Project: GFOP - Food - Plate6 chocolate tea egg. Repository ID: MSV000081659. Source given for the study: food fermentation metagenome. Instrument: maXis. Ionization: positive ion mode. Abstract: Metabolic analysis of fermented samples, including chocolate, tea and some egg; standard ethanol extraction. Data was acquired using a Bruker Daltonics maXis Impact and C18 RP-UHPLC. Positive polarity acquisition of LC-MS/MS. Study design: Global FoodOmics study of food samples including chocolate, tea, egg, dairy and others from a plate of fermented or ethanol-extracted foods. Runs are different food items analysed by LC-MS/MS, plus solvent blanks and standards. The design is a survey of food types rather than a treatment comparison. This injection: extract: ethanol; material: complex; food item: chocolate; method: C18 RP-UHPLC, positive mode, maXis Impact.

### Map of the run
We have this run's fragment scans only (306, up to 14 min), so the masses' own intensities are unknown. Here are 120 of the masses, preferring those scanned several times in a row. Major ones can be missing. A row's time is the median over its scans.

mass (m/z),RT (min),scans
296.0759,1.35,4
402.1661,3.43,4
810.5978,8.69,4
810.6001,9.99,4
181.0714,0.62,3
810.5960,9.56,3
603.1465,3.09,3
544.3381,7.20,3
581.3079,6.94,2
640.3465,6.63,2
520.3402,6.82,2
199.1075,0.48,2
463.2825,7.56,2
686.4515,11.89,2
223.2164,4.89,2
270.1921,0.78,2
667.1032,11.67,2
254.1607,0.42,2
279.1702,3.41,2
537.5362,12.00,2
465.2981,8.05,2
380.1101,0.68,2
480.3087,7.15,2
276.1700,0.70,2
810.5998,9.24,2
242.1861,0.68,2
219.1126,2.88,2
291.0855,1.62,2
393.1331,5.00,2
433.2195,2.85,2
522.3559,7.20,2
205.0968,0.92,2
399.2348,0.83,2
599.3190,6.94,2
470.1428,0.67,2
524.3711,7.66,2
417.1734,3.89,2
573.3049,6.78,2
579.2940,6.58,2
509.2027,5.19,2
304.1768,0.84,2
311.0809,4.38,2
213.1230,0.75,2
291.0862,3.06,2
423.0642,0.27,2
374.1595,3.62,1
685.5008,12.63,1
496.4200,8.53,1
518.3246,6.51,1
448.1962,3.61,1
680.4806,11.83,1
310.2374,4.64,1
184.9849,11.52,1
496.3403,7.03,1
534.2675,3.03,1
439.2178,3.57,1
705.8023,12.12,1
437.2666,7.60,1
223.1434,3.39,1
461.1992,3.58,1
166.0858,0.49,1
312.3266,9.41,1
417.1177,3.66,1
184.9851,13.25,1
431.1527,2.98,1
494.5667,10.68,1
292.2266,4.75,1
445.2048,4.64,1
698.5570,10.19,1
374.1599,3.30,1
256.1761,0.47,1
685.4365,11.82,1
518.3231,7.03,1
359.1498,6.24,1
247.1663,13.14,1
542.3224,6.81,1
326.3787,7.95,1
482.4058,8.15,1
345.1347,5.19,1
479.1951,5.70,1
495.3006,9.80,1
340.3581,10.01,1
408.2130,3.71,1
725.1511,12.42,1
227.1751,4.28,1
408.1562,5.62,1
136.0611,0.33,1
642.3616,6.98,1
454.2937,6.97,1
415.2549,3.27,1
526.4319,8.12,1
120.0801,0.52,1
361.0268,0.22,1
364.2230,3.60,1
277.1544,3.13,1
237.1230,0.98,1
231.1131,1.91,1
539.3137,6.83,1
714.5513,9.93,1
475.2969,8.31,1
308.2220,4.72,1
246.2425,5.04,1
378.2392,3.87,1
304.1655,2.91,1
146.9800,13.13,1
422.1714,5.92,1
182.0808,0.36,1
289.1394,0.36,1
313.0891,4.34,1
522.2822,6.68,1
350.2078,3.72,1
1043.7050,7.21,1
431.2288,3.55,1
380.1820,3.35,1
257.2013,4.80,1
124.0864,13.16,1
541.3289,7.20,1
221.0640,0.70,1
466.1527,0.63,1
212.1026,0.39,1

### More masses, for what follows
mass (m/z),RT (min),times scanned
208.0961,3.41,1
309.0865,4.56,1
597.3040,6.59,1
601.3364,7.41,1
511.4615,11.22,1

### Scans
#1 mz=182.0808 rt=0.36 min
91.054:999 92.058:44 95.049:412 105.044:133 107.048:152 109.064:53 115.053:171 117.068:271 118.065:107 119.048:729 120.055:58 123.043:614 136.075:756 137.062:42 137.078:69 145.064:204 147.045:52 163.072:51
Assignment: Formula C9H11NO3, ion [M+H]+. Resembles Tyrosine (NC(Cc1ccc(O)cc1)C(=O)O) but not peak for peak; possibly an isomer.
Assigned peaks:
  m/z 91.054 C7H7+ (loss of C2H5NO3)
  m/z 95.049 C6H7O+ (loss of C3H5NO2)
  m/z 107.048 C7H7O+ (loss of C2H5NO2)
  m/z 109.064 C7H9O+ (loss of C2H3NO2)
  m/z 118.065 C8H8N+ (loss of CH2O2 + H2O)
  m/z 119.048 C8H7O+ (loss of CH5NO2)
  m/z 123.043 C7H7O2+ (loss of C2H5NO)
  m/z 136.075 C8H10NO+ (loss of CH2O2)
  m/z 147.045 C9H7O2+ (loss of H2O + NH3)

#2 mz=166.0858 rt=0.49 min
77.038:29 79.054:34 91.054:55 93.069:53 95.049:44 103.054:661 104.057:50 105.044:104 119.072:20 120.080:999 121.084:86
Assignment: C9H11NO2, seen as [M+H]+. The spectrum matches Phenylalanine, NC(Cc1ccccc1)C(=O)O (MSI level 2).
Assigned peaks:
  m/z 79.054 C6H7+ from *c1ccccc1
  m/z 91.054 C7H7+ benzyl/tropylium
  m/z 93.069 C7H9+ from *Cc1ccccc1
  m/z 95.049 C6H7O+ (loss of C3H5NO)
  m/z 103.054 C8H7+ (loss of CH5NO2)
  m/z 120.080 C8H10N+ phenylalanine immonium

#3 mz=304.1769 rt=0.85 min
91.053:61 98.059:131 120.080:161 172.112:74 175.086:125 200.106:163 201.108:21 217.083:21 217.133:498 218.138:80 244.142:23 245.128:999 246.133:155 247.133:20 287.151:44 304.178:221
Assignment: [M+H]+ of C15H21N5O2; probably N=C(N)NCCCC1NC(=O)C(Cc2ccccc2)NC1=O or a near isomer. Confidence 0.79.
Assigned peaks:
  m/z 91.053 C7H7+
  m/z 98.059 C5H8NO+
  m/z 120.080 C8H10N+ (loss of C7H12N4O2)
  m/z 172.112 C12H14N+ (loss of C3H8N4O2)
  m/z 175.086 C10H11N2O+ (loss of C5H11N3O)
  m/z 200.106 C13H14NO+ (loss of C2H8N4O)
  m/z 217.133 C13H17N2O+ (loss of C2H5N3O)
  m/z 245.128 C14H17N2O2+ (loss of CH5N3)
  m/z 287.151 C15H19N4O2+ (loss of NH3)
  m/z 304.178 C15H22N5O2+ (precursor)

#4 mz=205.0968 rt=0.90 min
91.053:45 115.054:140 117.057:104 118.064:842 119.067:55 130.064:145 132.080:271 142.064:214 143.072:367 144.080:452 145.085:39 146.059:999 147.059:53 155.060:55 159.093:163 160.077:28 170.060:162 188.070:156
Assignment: Level 2: Tryptophan | C11H12N2O2 | [M+H]+ | NC(Cc1c[nH]c2ccccc12)C(=O)O.
Assigned peaks:
  m/z 91.053 C7H7+ (loss of C4H6N2O2)
  m/z 115.054 C9H7+ (loss of C2H6N2O2)
  m/z 117.057 C8H7N+•
  m/z 118.064 C8H8N+ from *c1c[nH]c2ccccc12
  m/z 130.064 C9H8N+ indolylmethyl (quinolinium)
  m/z 132.080 C9H10N+ from *Cc1c[nH]c2ccccc12
  m/z 142.064 C10H8N+ (loss of CH5NO2)
  m/z 143.072 C10H9N+•
  m/z 144.080 C10H10N+ (loss of CH3NO2)
  m/z 146.059 C9H8NO+ (loss of C2H5NO)
  m/z 170.060 C11H8NO+ (loss of H2O + NH3)
  m/z 188.070 C11H10NO2+ (loss of NH3)

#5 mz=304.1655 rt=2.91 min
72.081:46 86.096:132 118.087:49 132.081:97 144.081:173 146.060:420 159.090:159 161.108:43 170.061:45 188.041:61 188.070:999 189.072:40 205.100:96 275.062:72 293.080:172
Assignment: Tentatively Val-trp, CC(C)C(N)C(=O)NC(Cc1c[nH]c2ccccc12)C(=O)O or a related isomer (C16H21N3O3, [M+H]+). Confidence 0.61. Likely class: Carboxylic acids and derivatives.
Assigned peaks:
  m/z 72.081 C4H10N+
  m/z 86.096 C5H12N+
  m/z 144.081 C10H10N+ (loss of C6H12N2O3)
  m/z 146.060 C9H8NO+ (loss of C7H14N2O2)
  m/z 159.090 C10H11N2+ (loss of C6H11NO3)
  m/z 170.061 C11H8NO+ (loss of C5H14N2O2)
  m/z 188.070 C11H10NO2+ (loss of C5H12N2O)

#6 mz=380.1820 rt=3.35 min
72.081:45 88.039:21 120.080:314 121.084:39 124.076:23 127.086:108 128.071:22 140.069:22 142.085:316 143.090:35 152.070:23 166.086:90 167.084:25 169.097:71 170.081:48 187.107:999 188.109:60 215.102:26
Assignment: Tentatively Asp-Val-Phe, CC(C)C(NC(=O)C(N)CC(=O)O)C(=O)NC(Cc1ccccc1)C(=O)O or a related isomer (C18H25N3O6, [M+H]+). Confidence 0.70.
Assigned peaks:
  m/z 72.081 C4H10N+
  m/z 120.080 C8H10N+
  m/z 127.086 C6H11N2O+
  m/z 142.085 C7H12NO2+
  m/z 166.086 C9H12NO2+
  m/z 169.097 C8H13N2O2+
  m/z 170.081 C8H12NO3+
  m/z 187.107 C8H15N2O3+ (loss of C10H11NO3)

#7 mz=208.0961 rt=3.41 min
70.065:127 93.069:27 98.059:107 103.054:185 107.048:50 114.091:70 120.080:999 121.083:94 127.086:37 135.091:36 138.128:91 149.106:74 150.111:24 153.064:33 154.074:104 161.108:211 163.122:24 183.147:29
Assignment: Likely N-acetylphenylalanine, CC(=O)NC(Cc1ccccc1)C(=O)O (C11H13NO3, [M+H]+). Confidence 0.74.
Chance of each structure for C11H13NO3 [M+H]+:
  N-acetylphenylalanine, CC(=O)NC(Cc1ccccc1)C(=O)O (74%)
  something else (26%)
Assigned peaks:
  m/z 70.065 C4H8N+ (loss of C7H6O3)
  m/z 98.059 C5H8NO+ (loss of C6H6O2)
  m/z 103.054 C8H7+ (loss of C3H7NO3)
  m/z 107.048 C7H7O+ (loss of C4H7NO2)
  m/z 120.080 C8H10N+ phenylalanine immonium

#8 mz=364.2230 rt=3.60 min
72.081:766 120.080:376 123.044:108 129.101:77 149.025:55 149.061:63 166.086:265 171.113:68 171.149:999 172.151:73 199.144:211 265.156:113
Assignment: [M+H]+ of C19H29N3O4; probably Val-Val-Phe, CC(C)C(N)C(=O)NC(C(=O)NC(Cc1ccccc1)C(=O)O)C(C)C or a near isomer. Confidence 0.74.
Assigned peaks:
  m/z 72.081 C4H10N+
  m/z 120.080 C8H10N+
  m/z 123.044 C7H7O2+
  m/z 129.101 C6H13N2O+
  m/z 166.086 C9H12NO2+ (loss of C10H18N2O2)
  m/z 171.113 C8H15N2O2+ (loss of C11H15NO2)
  m/z 171.149 C9H19N2O+ (loss of C10H11NO3)
  m/z 199.144 C10H19N2O2+ (loss of C9H11NO2)
  m/z 265.156 C17H19N3+•

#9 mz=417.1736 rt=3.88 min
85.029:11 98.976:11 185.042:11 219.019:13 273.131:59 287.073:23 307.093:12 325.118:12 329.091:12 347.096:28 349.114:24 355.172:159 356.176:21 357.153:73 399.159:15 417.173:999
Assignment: Tentatively CCCC(C)OC1OC(COC(=O)CC(C)(O)CC(=O)O)C(O)C(O)C1O or a related isomer (C17H30O10, [M+Na]+). Confidence 0.60. Likely class: Saccharolipids.
Assigned peaks:
  m/z 85.029 C4H5O2+
  m/z 185.042 C6H10NaO5+
  m/z 287.073 C10H16NaO8+ (loss of C7H14O2)
  m/z 355.172 C16H28NaO7+ (loss of CH2O3)
  m/z 399.159 C17H28NaO9+ (loss of H2O)
  m/z 417.173 C17H30NaO10+ (precursor)

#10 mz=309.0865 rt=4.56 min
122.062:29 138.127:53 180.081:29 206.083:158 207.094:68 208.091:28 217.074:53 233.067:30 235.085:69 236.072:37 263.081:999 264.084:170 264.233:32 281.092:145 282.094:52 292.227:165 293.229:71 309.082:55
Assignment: Likely Flazin, O=C(O)c1cc2c([nH]c3ccccc32)c(-c2ccc(CO)o2)n1 (C17H12N2O4, [M+H]+). Confidence 0.80.
Chance of each structure for C17H12N2O4 [M+H]+:
  Flazin, O=C(O)c1cc2c([nH]c3ccccc32)c(-c2ccc(CO)o2)n1 (80%)
  something else (20%)
Assigned peaks:
  m/z 206.083 C14H10N2+•
  m/z 217.074 C15H9N2+ (loss of C2H4O4)
  m/z 235.085 C15H11N2O+ (loss of C2H2O3)
  m/z 263.081 C16H11N2O2+ (loss of CH2O2)
  m/z 281.092 C16H13N2O3+ (loss of CO)
  m/z 309.082 C17H13N2O4+ (precursor)

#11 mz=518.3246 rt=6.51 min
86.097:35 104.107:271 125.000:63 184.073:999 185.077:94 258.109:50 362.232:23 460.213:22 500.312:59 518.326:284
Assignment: Fragments are those of a lysophosphatidylcholine. Mass fits LPC 18:3, C26H48NO7P, as [M+H]+. The chain is known only by its carbons and double bonds.
Assigned peaks:
  m/z 104.107 C5H14NO+
  m/z 125.000 C2H6O4P+
  m/z 184.073 C5H15NO4P+
  m/z 258.109 C8H21NO6P+
  m/z 500.312 C26H47NO6P+ (loss of H2O)
  m/z 518.326 C26H49NO7P+ (precursor)

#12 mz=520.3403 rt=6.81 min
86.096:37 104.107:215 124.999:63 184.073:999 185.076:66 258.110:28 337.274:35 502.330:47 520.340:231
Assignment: Lipid: LPC 18:2 (C26H50NO7P, [M+H]+).
Assigned peaks:
  m/z 104.107 C5H14NO+
  m/z 124.999 C2H6O4P+
  m/z 184.073 C5H15NO4P+
  m/z 502.330 C26H49NO6P+ (loss of H2O)
  m/z 520.340 C26H51NO7P+ (precursor)

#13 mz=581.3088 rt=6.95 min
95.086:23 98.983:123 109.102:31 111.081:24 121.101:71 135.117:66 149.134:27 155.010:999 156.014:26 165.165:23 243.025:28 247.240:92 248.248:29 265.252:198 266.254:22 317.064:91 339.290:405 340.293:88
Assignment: Tentatively the lipid LPI 18:1 (C27H51O12P, [M+H-H2O]+). Confidence 0.54.
Assigned peaks:
  m/z 98.983 H4O4P+
  m/z 121.101 C9H13+
  m/z 135.117 C10H15+
  m/z 155.010 C3H8O5P+
  m/z 247.240 C18H31+
  m/z 265.252 C18H33O+
  m/z 339.290 C21H39O3+

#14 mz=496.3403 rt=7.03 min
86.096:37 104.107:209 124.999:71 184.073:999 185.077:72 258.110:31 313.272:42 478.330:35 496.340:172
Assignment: Level 3: LPC 16:0 | C24H50NO7P | [M+H]+.
Assigned peaks:
  m/z 104.107 C5H14NO+
  m/z 124.999 C2H6O4P+
  m/z 184.073 C5H15NO4P+
  m/z 313.272 C19H37O3+ (loss of C5H14NO4P)
  m/z 496.340 C24H51NO7P+ (precursor)

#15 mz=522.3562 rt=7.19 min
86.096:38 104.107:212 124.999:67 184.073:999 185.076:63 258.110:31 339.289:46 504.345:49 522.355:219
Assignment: LPC 18:1, C26H52NO7P, [M+H]+; lysophosphatidylcholine by its class-specific fragments.
Assigned peaks:
  m/z 104.107 C5H14NO+
  m/z 124.999 C2H6O4P+
  m/z 184.073 C5H15NO4P+
  m/z 339.289 C21H39O3+ (loss of C5H14NO4P)
  m/z 504.345 C26H51NO6P+ (loss of H2O)
  m/z 522.355 C26H53NO7P+ (precursor)

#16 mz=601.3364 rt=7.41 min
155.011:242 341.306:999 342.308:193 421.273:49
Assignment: Tentatively the lipid LPI 18:0 (C27H53O12P, [M+H]+). Confidence 0.55.
Assigned peaks:
  m/z 341.306 C21H41O3+

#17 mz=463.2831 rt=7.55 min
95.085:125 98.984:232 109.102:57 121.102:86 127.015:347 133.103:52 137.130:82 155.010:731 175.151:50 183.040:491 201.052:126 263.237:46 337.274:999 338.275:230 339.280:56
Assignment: Tentatively CCCCCC=CCC=CCCCCCCCC(=O)OCC(O)COP(=O)(O)OCC or a related isomer (C23H43O7P, [M+H]+). Confidence 0.52.
Chance of each structure for C23H43O7P [M+H]+:
  CCCCCC=CCC=CCCCCCCCC(=O)OCC(O)COP(=O)(O)OCC (41%)
  CCCCCC=CCC=CCCCCCCCC(=O)OC(CO)COP(=O)(O)OCC (in silico) (5%)
  something else (54%)
Assigned peaks:
  m/z 95.085 C7H11+
  m/z 98.984 H4O4P+
  m/z 109.102 C8H13+
  m/z 127.015 C2H8O4P+
  m/z 155.010 C3H8O5P+
  m/z 183.040 C5H12O5P+
  m/z 201.052 C5H14O6P+
  m/z 263.237 C18H31O+
  m/z 337.274 C21H37O3+ (loss of C2H7O4P)

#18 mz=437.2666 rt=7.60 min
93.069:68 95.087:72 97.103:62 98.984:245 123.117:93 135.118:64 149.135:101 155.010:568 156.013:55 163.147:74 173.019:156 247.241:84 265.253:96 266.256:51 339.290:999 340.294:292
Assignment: Level 3: C21H41O7P | [M+H]+ | LPA 18:1 or isomer. Double-bond position and branching are not determined.
Assigned peaks:
  m/z 93.069 C7H9+
  m/z 98.984 H4O4P+
  m/z 123.117 C9H15+
  m/z 155.010 C3H8O5P+
  m/z 163.147 C12H19+
  m/z 173.019 C3H10O6P+
  m/z 247.241 C18H31+
  m/z 265.253 C18H33O+ (loss of C3H9O6P)
  m/z 339.290 C21H39O3+ (loss of H3PO4)

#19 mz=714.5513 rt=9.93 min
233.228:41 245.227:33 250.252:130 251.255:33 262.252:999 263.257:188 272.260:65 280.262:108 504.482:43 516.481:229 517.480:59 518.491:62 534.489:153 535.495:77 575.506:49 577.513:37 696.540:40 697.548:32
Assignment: Tentatively the lipid HexCer 34:2;O3 (C40H75NO9, [M+H]+). Confidence 0.53.
Assigned peaks:
  m/z 250.252 C17H32N+
  m/z 262.252 C18H32N+
  m/z 280.262 C18H34NO+
  m/z 517.480 C31H65O5+ (loss of C9H11NO4)
  m/z 518.491 C34H64NO2+ (loss of C6H12O7)
  m/z 534.489 C34H64NO3+ (loss of C6H12O6)
  m/z 696.540 C40H74NO8+ (loss of H2O)

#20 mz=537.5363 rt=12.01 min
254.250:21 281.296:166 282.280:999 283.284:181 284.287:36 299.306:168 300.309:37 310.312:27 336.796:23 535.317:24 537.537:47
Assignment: Tentatively N-[2-(hexadecanoylamino)ethyl]hexadecanamide, CCCCCCCCCCCCCCCC(=O)NCCNC(=O)CCCCCCCCCCCCCCC or a related isomer (C34H68N2O2, [M+H]+). Confidence 0.68.
Assigned peaks:
  m/z 282.280 C18H36NO+
  m/z 299.306 C18H39N2O+
  m/z 537.537 C34H69N2O2+ (precursor)

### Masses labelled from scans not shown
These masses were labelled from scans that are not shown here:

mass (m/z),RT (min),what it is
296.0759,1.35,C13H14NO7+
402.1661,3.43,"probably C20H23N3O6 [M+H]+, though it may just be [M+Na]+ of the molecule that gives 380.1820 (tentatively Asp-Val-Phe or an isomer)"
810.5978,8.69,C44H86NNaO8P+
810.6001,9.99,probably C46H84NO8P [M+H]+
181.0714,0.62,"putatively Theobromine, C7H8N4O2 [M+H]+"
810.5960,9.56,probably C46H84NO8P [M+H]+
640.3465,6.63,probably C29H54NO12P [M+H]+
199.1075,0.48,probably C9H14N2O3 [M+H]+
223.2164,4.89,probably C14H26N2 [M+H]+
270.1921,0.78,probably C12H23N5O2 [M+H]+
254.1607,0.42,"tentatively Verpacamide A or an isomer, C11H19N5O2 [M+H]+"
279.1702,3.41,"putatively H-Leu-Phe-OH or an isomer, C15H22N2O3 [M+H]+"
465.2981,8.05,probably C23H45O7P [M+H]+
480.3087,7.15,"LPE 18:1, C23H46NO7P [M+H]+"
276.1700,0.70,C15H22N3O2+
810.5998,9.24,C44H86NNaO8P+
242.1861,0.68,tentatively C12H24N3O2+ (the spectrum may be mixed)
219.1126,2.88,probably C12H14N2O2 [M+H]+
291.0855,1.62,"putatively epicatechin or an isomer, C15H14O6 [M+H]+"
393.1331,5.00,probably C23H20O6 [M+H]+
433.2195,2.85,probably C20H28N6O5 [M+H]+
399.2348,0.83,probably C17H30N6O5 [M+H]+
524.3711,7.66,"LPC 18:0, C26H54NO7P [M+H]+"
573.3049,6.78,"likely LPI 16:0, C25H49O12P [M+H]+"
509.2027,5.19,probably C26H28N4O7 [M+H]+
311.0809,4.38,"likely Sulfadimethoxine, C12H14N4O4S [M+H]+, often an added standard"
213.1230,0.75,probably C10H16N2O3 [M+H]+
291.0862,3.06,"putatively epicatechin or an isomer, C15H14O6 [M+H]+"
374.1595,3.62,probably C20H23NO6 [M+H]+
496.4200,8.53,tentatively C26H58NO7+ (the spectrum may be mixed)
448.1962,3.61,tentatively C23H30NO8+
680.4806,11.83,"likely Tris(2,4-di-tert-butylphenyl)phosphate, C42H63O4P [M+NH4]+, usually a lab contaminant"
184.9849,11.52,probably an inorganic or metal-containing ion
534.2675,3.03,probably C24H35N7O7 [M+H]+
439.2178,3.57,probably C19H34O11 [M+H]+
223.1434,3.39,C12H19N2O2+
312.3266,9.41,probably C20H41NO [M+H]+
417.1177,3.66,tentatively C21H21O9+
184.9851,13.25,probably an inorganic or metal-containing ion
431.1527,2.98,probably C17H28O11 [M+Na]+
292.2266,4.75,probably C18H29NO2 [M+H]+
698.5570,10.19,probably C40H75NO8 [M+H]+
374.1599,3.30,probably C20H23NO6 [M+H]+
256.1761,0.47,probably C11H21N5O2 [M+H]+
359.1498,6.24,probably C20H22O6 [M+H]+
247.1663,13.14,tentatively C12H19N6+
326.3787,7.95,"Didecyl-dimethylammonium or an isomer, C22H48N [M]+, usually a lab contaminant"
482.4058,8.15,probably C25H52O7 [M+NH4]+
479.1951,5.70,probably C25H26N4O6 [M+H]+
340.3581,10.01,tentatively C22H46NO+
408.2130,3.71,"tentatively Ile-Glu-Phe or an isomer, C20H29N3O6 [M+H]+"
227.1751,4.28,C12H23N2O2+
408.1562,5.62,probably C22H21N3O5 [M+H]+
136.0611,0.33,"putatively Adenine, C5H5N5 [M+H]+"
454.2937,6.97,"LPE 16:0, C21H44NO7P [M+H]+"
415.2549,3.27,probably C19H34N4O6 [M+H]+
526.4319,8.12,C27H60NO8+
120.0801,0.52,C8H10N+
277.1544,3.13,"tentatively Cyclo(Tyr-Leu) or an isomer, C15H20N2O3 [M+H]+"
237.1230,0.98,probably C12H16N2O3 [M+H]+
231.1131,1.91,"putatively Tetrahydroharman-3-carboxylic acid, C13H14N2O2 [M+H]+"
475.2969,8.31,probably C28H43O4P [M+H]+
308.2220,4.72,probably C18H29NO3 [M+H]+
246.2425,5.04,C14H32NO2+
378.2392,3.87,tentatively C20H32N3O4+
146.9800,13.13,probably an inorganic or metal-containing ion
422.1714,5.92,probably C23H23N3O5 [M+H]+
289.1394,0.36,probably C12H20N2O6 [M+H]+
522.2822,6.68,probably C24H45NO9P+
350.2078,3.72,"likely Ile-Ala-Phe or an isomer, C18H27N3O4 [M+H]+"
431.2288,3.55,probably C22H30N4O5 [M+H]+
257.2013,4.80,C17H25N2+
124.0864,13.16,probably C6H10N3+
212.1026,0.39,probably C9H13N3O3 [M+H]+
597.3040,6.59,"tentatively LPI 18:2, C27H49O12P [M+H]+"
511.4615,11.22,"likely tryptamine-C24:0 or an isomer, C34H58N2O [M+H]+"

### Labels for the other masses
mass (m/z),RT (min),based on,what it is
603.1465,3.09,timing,probably [2M+Na]+ of the molecule that gives 291.0862 (putatively epicatechin or an isomer)
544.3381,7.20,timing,probably [M+Na]+ of the molecule that gives 522.3559 (LPC 18:1)
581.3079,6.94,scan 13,"tentatively LPI 18:1, C27H51O12P [M+H-H2O]+"
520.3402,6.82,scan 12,"LPC 18:2, C26H50NO7P [M+H]+"
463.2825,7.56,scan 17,"tentatively CCCCCC=CCC=CCCCCCCCC(=O)OCC(O)COP(=O)(O)OCC or an isomer, C23H43O7P [M+H]+"
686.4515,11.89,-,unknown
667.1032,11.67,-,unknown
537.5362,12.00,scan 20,"tentatively N-[2-(hexadecanoylamino)ethyl]hexadecanamide or an isomer, C34H68N2O2 [M+H]+, usually a lab contaminant"
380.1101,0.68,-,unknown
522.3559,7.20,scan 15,"LPC 18:1, C26H52NO7P [M+H]+"
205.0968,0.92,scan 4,"putatively Tryptophan, C11H12N2O2 [M+H]+"
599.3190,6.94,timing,probably [M+H]+ of the molecule that gives 581.3079 (tentatively LPI 18:1)
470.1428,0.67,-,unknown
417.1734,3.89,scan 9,"tentatively CCCC(C)OC1OC(COC(=O)CC(C)(O)CC(=O)O)C(O)C(O)C1O or an isomer, C17H30O10 [M+Na]+"
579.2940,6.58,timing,probably [M+H-H2O]+ of the molecule that gives 597.3040 (tentatively LPI 18:2)
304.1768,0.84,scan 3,"likely N=C(N)NCCCC1NC(=O)C(Cc2ccccc2)NC1=O or an isomer, C15H21N5O2 [M+H]+"
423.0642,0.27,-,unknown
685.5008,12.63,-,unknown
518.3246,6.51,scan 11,"LPC 18:3, C26H48NO7P [M+H]+"
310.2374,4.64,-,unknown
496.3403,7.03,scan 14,"LPC 16:0, C24H50NO7P [M+H]+"
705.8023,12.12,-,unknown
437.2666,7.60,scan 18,"tentatively LPA 18:1 or an isomer, C21H41O7P [M+H]+"
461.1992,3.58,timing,probably [M+Na]+ of the molecule that gives 439.2178 (C19H34O11)
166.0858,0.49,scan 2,"putatively Phenylalanine, C9H11NO2 [M+H]+"
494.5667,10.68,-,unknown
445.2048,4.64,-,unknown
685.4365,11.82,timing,"probably [M+Na]+ of the molecule that gives 680.4806 (likely Tris(2,4-di-tert-butylphenyl)phosphate), usually a lab contaminant"
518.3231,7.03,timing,probably [M+Na]+ of the molecule that gives 496.3403 (LPC 16:0)
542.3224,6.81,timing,probably [M+Na]+ of the molecule that gives 520.3402 (LPC 18:2)
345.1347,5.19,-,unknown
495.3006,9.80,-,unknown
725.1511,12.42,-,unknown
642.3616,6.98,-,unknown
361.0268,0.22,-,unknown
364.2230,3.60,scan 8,"likely Val-Val-Phe or an isomer, C19H29N3O4 [M+H]+"
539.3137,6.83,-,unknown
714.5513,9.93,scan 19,"tentatively HexCer 34:2;O3, C40H75NO9 [M+H]+"
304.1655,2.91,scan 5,"tentatively Val-trp or an isomer, C16H21N3O3 [M+H]+"
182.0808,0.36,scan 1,"tentatively Tyrosine or an isomer, C9H11NO3 [M+H]+"
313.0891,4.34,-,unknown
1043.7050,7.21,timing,probably [2M+H]+ of the molecule that gives 522.3559 (LPC 18:1)
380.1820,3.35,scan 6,"tentatively Asp-Val-Phe or an isomer, C18H25N3O6 [M+H]+"
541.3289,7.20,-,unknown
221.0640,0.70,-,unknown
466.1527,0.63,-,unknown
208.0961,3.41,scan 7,"likely N-acetylphenylalanine, C11H13NO3 [M+H]+"
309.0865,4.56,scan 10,"likely Flazin, C17H12N2O4 [M+H]+"
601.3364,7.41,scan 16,"tentatively LPI 18:0, C27H53O12P [M+H]+"

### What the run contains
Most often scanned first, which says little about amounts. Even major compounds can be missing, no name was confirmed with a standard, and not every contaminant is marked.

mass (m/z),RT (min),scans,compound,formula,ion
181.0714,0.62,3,putatively Theobromine,C7H8N4O2,[M+H]+
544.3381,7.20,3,LPC 18:1,C26H52NO7P,probably [M+Na]+
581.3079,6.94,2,tentatively LPI 18:1,C27H51O12P,[M+H-H2O]+
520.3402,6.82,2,LPC 18:2,C26H50NO7P,[M+H]+
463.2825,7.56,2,tentatively CCCCCC=CCC=CCCCCCCCC(=O)OCC(O)COP(=O)(O)OCC or an isomer,C23H43O7P,[M+H]+
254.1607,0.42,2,tentatively Verpacamide A or an isomer,C11H19N5O2,[M+H]+
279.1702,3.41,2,putatively H-Leu-Phe-OH or an isomer,C15H22N2O3,[M+H]+
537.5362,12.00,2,"tentatively N-[2-(hexadecanoylamino)ethyl]hexadecanamide or an isomer, usually a lab contaminant",C34H68N2O2,[M+H]+
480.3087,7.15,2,LPE 18:1,C23H46NO7P,[M+H]+
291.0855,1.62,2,putatively epicatechin or an isomer,C15H14O6,[M+H]+
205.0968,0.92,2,putatively Tryptophan,C11H12N2O2,[M+H]+
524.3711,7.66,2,LPC 18:0,C26H54NO7P,[M+H]+
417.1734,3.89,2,tentatively CCCC(C)OC1OC(COC(=O)CC(C)(O)CC(=O)O)C(O)C(O)C1O or an isomer,C17H30O10,[M+Na]+
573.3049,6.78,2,likely LPI 16:0,C25H49O12P,[M+H]+
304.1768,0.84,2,likely N=C(N)NCCCC1NC(=O)C(Cc2ccccc2)NC1=O or an isomer,C15H21N5O2,[M+H]+
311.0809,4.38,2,"likely Sulfadimethoxine, often an added standard",C12H14N4O4S,[M+H]+
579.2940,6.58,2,tentatively LPI 18:2,C27H49O12P,probably [M+H-H2O]+
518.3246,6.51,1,LPC 18:3,C26H48NO7P,[M+H]+
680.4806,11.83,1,"likely Tris(2,4-di-tert-butylphenyl)phosphate, usually a lab contaminant",C42H63O4P,[M+NH4]+
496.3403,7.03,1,LPC 16:0,C24H50NO7P,[M+H]+
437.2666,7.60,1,tentatively LPA 18:1 or an isomer,C21H41O7P,[M+H]+
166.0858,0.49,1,putatively Phenylalanine,C9H11NO2,[M+H]+
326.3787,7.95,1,"Didecyl-dimethylammonium or an isomer, usually a lab contaminant",C22H48N,[M]+
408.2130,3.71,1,tentatively Ile-Glu-Phe or an isomer,C20H29N3O6,[M+H]+
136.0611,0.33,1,putatively Adenine,C5H5N5,[M+H]+
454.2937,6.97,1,LPE 16:0,C21H44NO7P,[M+H]+
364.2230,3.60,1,likely Val-Val-Phe or an isomer,C19H29N3O4,[M+H]+
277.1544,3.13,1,tentatively Cyclo(Tyr-Leu) or an isomer,C15H20N2O3,[M+H]+
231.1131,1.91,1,putatively Tetrahydroharman-3-carboxylic acid,C13H14N2O2,[M+H]+
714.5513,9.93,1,tentatively HexCer 34:2;O3,C40H75NO9,[M+H]+
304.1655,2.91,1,tentatively Val-trp or an isomer,C16H21N3O3,[M+H]+
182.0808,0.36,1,tentatively Tyrosine or an isomer,C9H11NO3,[M+H]+
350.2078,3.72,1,likely Ile-Ala-Phe or an isomer,C18H27N3O4,[M+H]+
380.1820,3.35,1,tentatively Asp-Val-Phe or an isomer,C18H25N3O6,[M+H]+
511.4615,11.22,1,likely tryptamine-C24:0 or an isomer,C34H58N2O,[M+H]+
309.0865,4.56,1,likely Flazin,C17H12N2O4,[M+H]+
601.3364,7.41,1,tentatively LPI 18:0,C27H53O12P,[M+H]+
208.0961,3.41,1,likely N-acetylphenylalanine,C11H13NO3,[M+H]+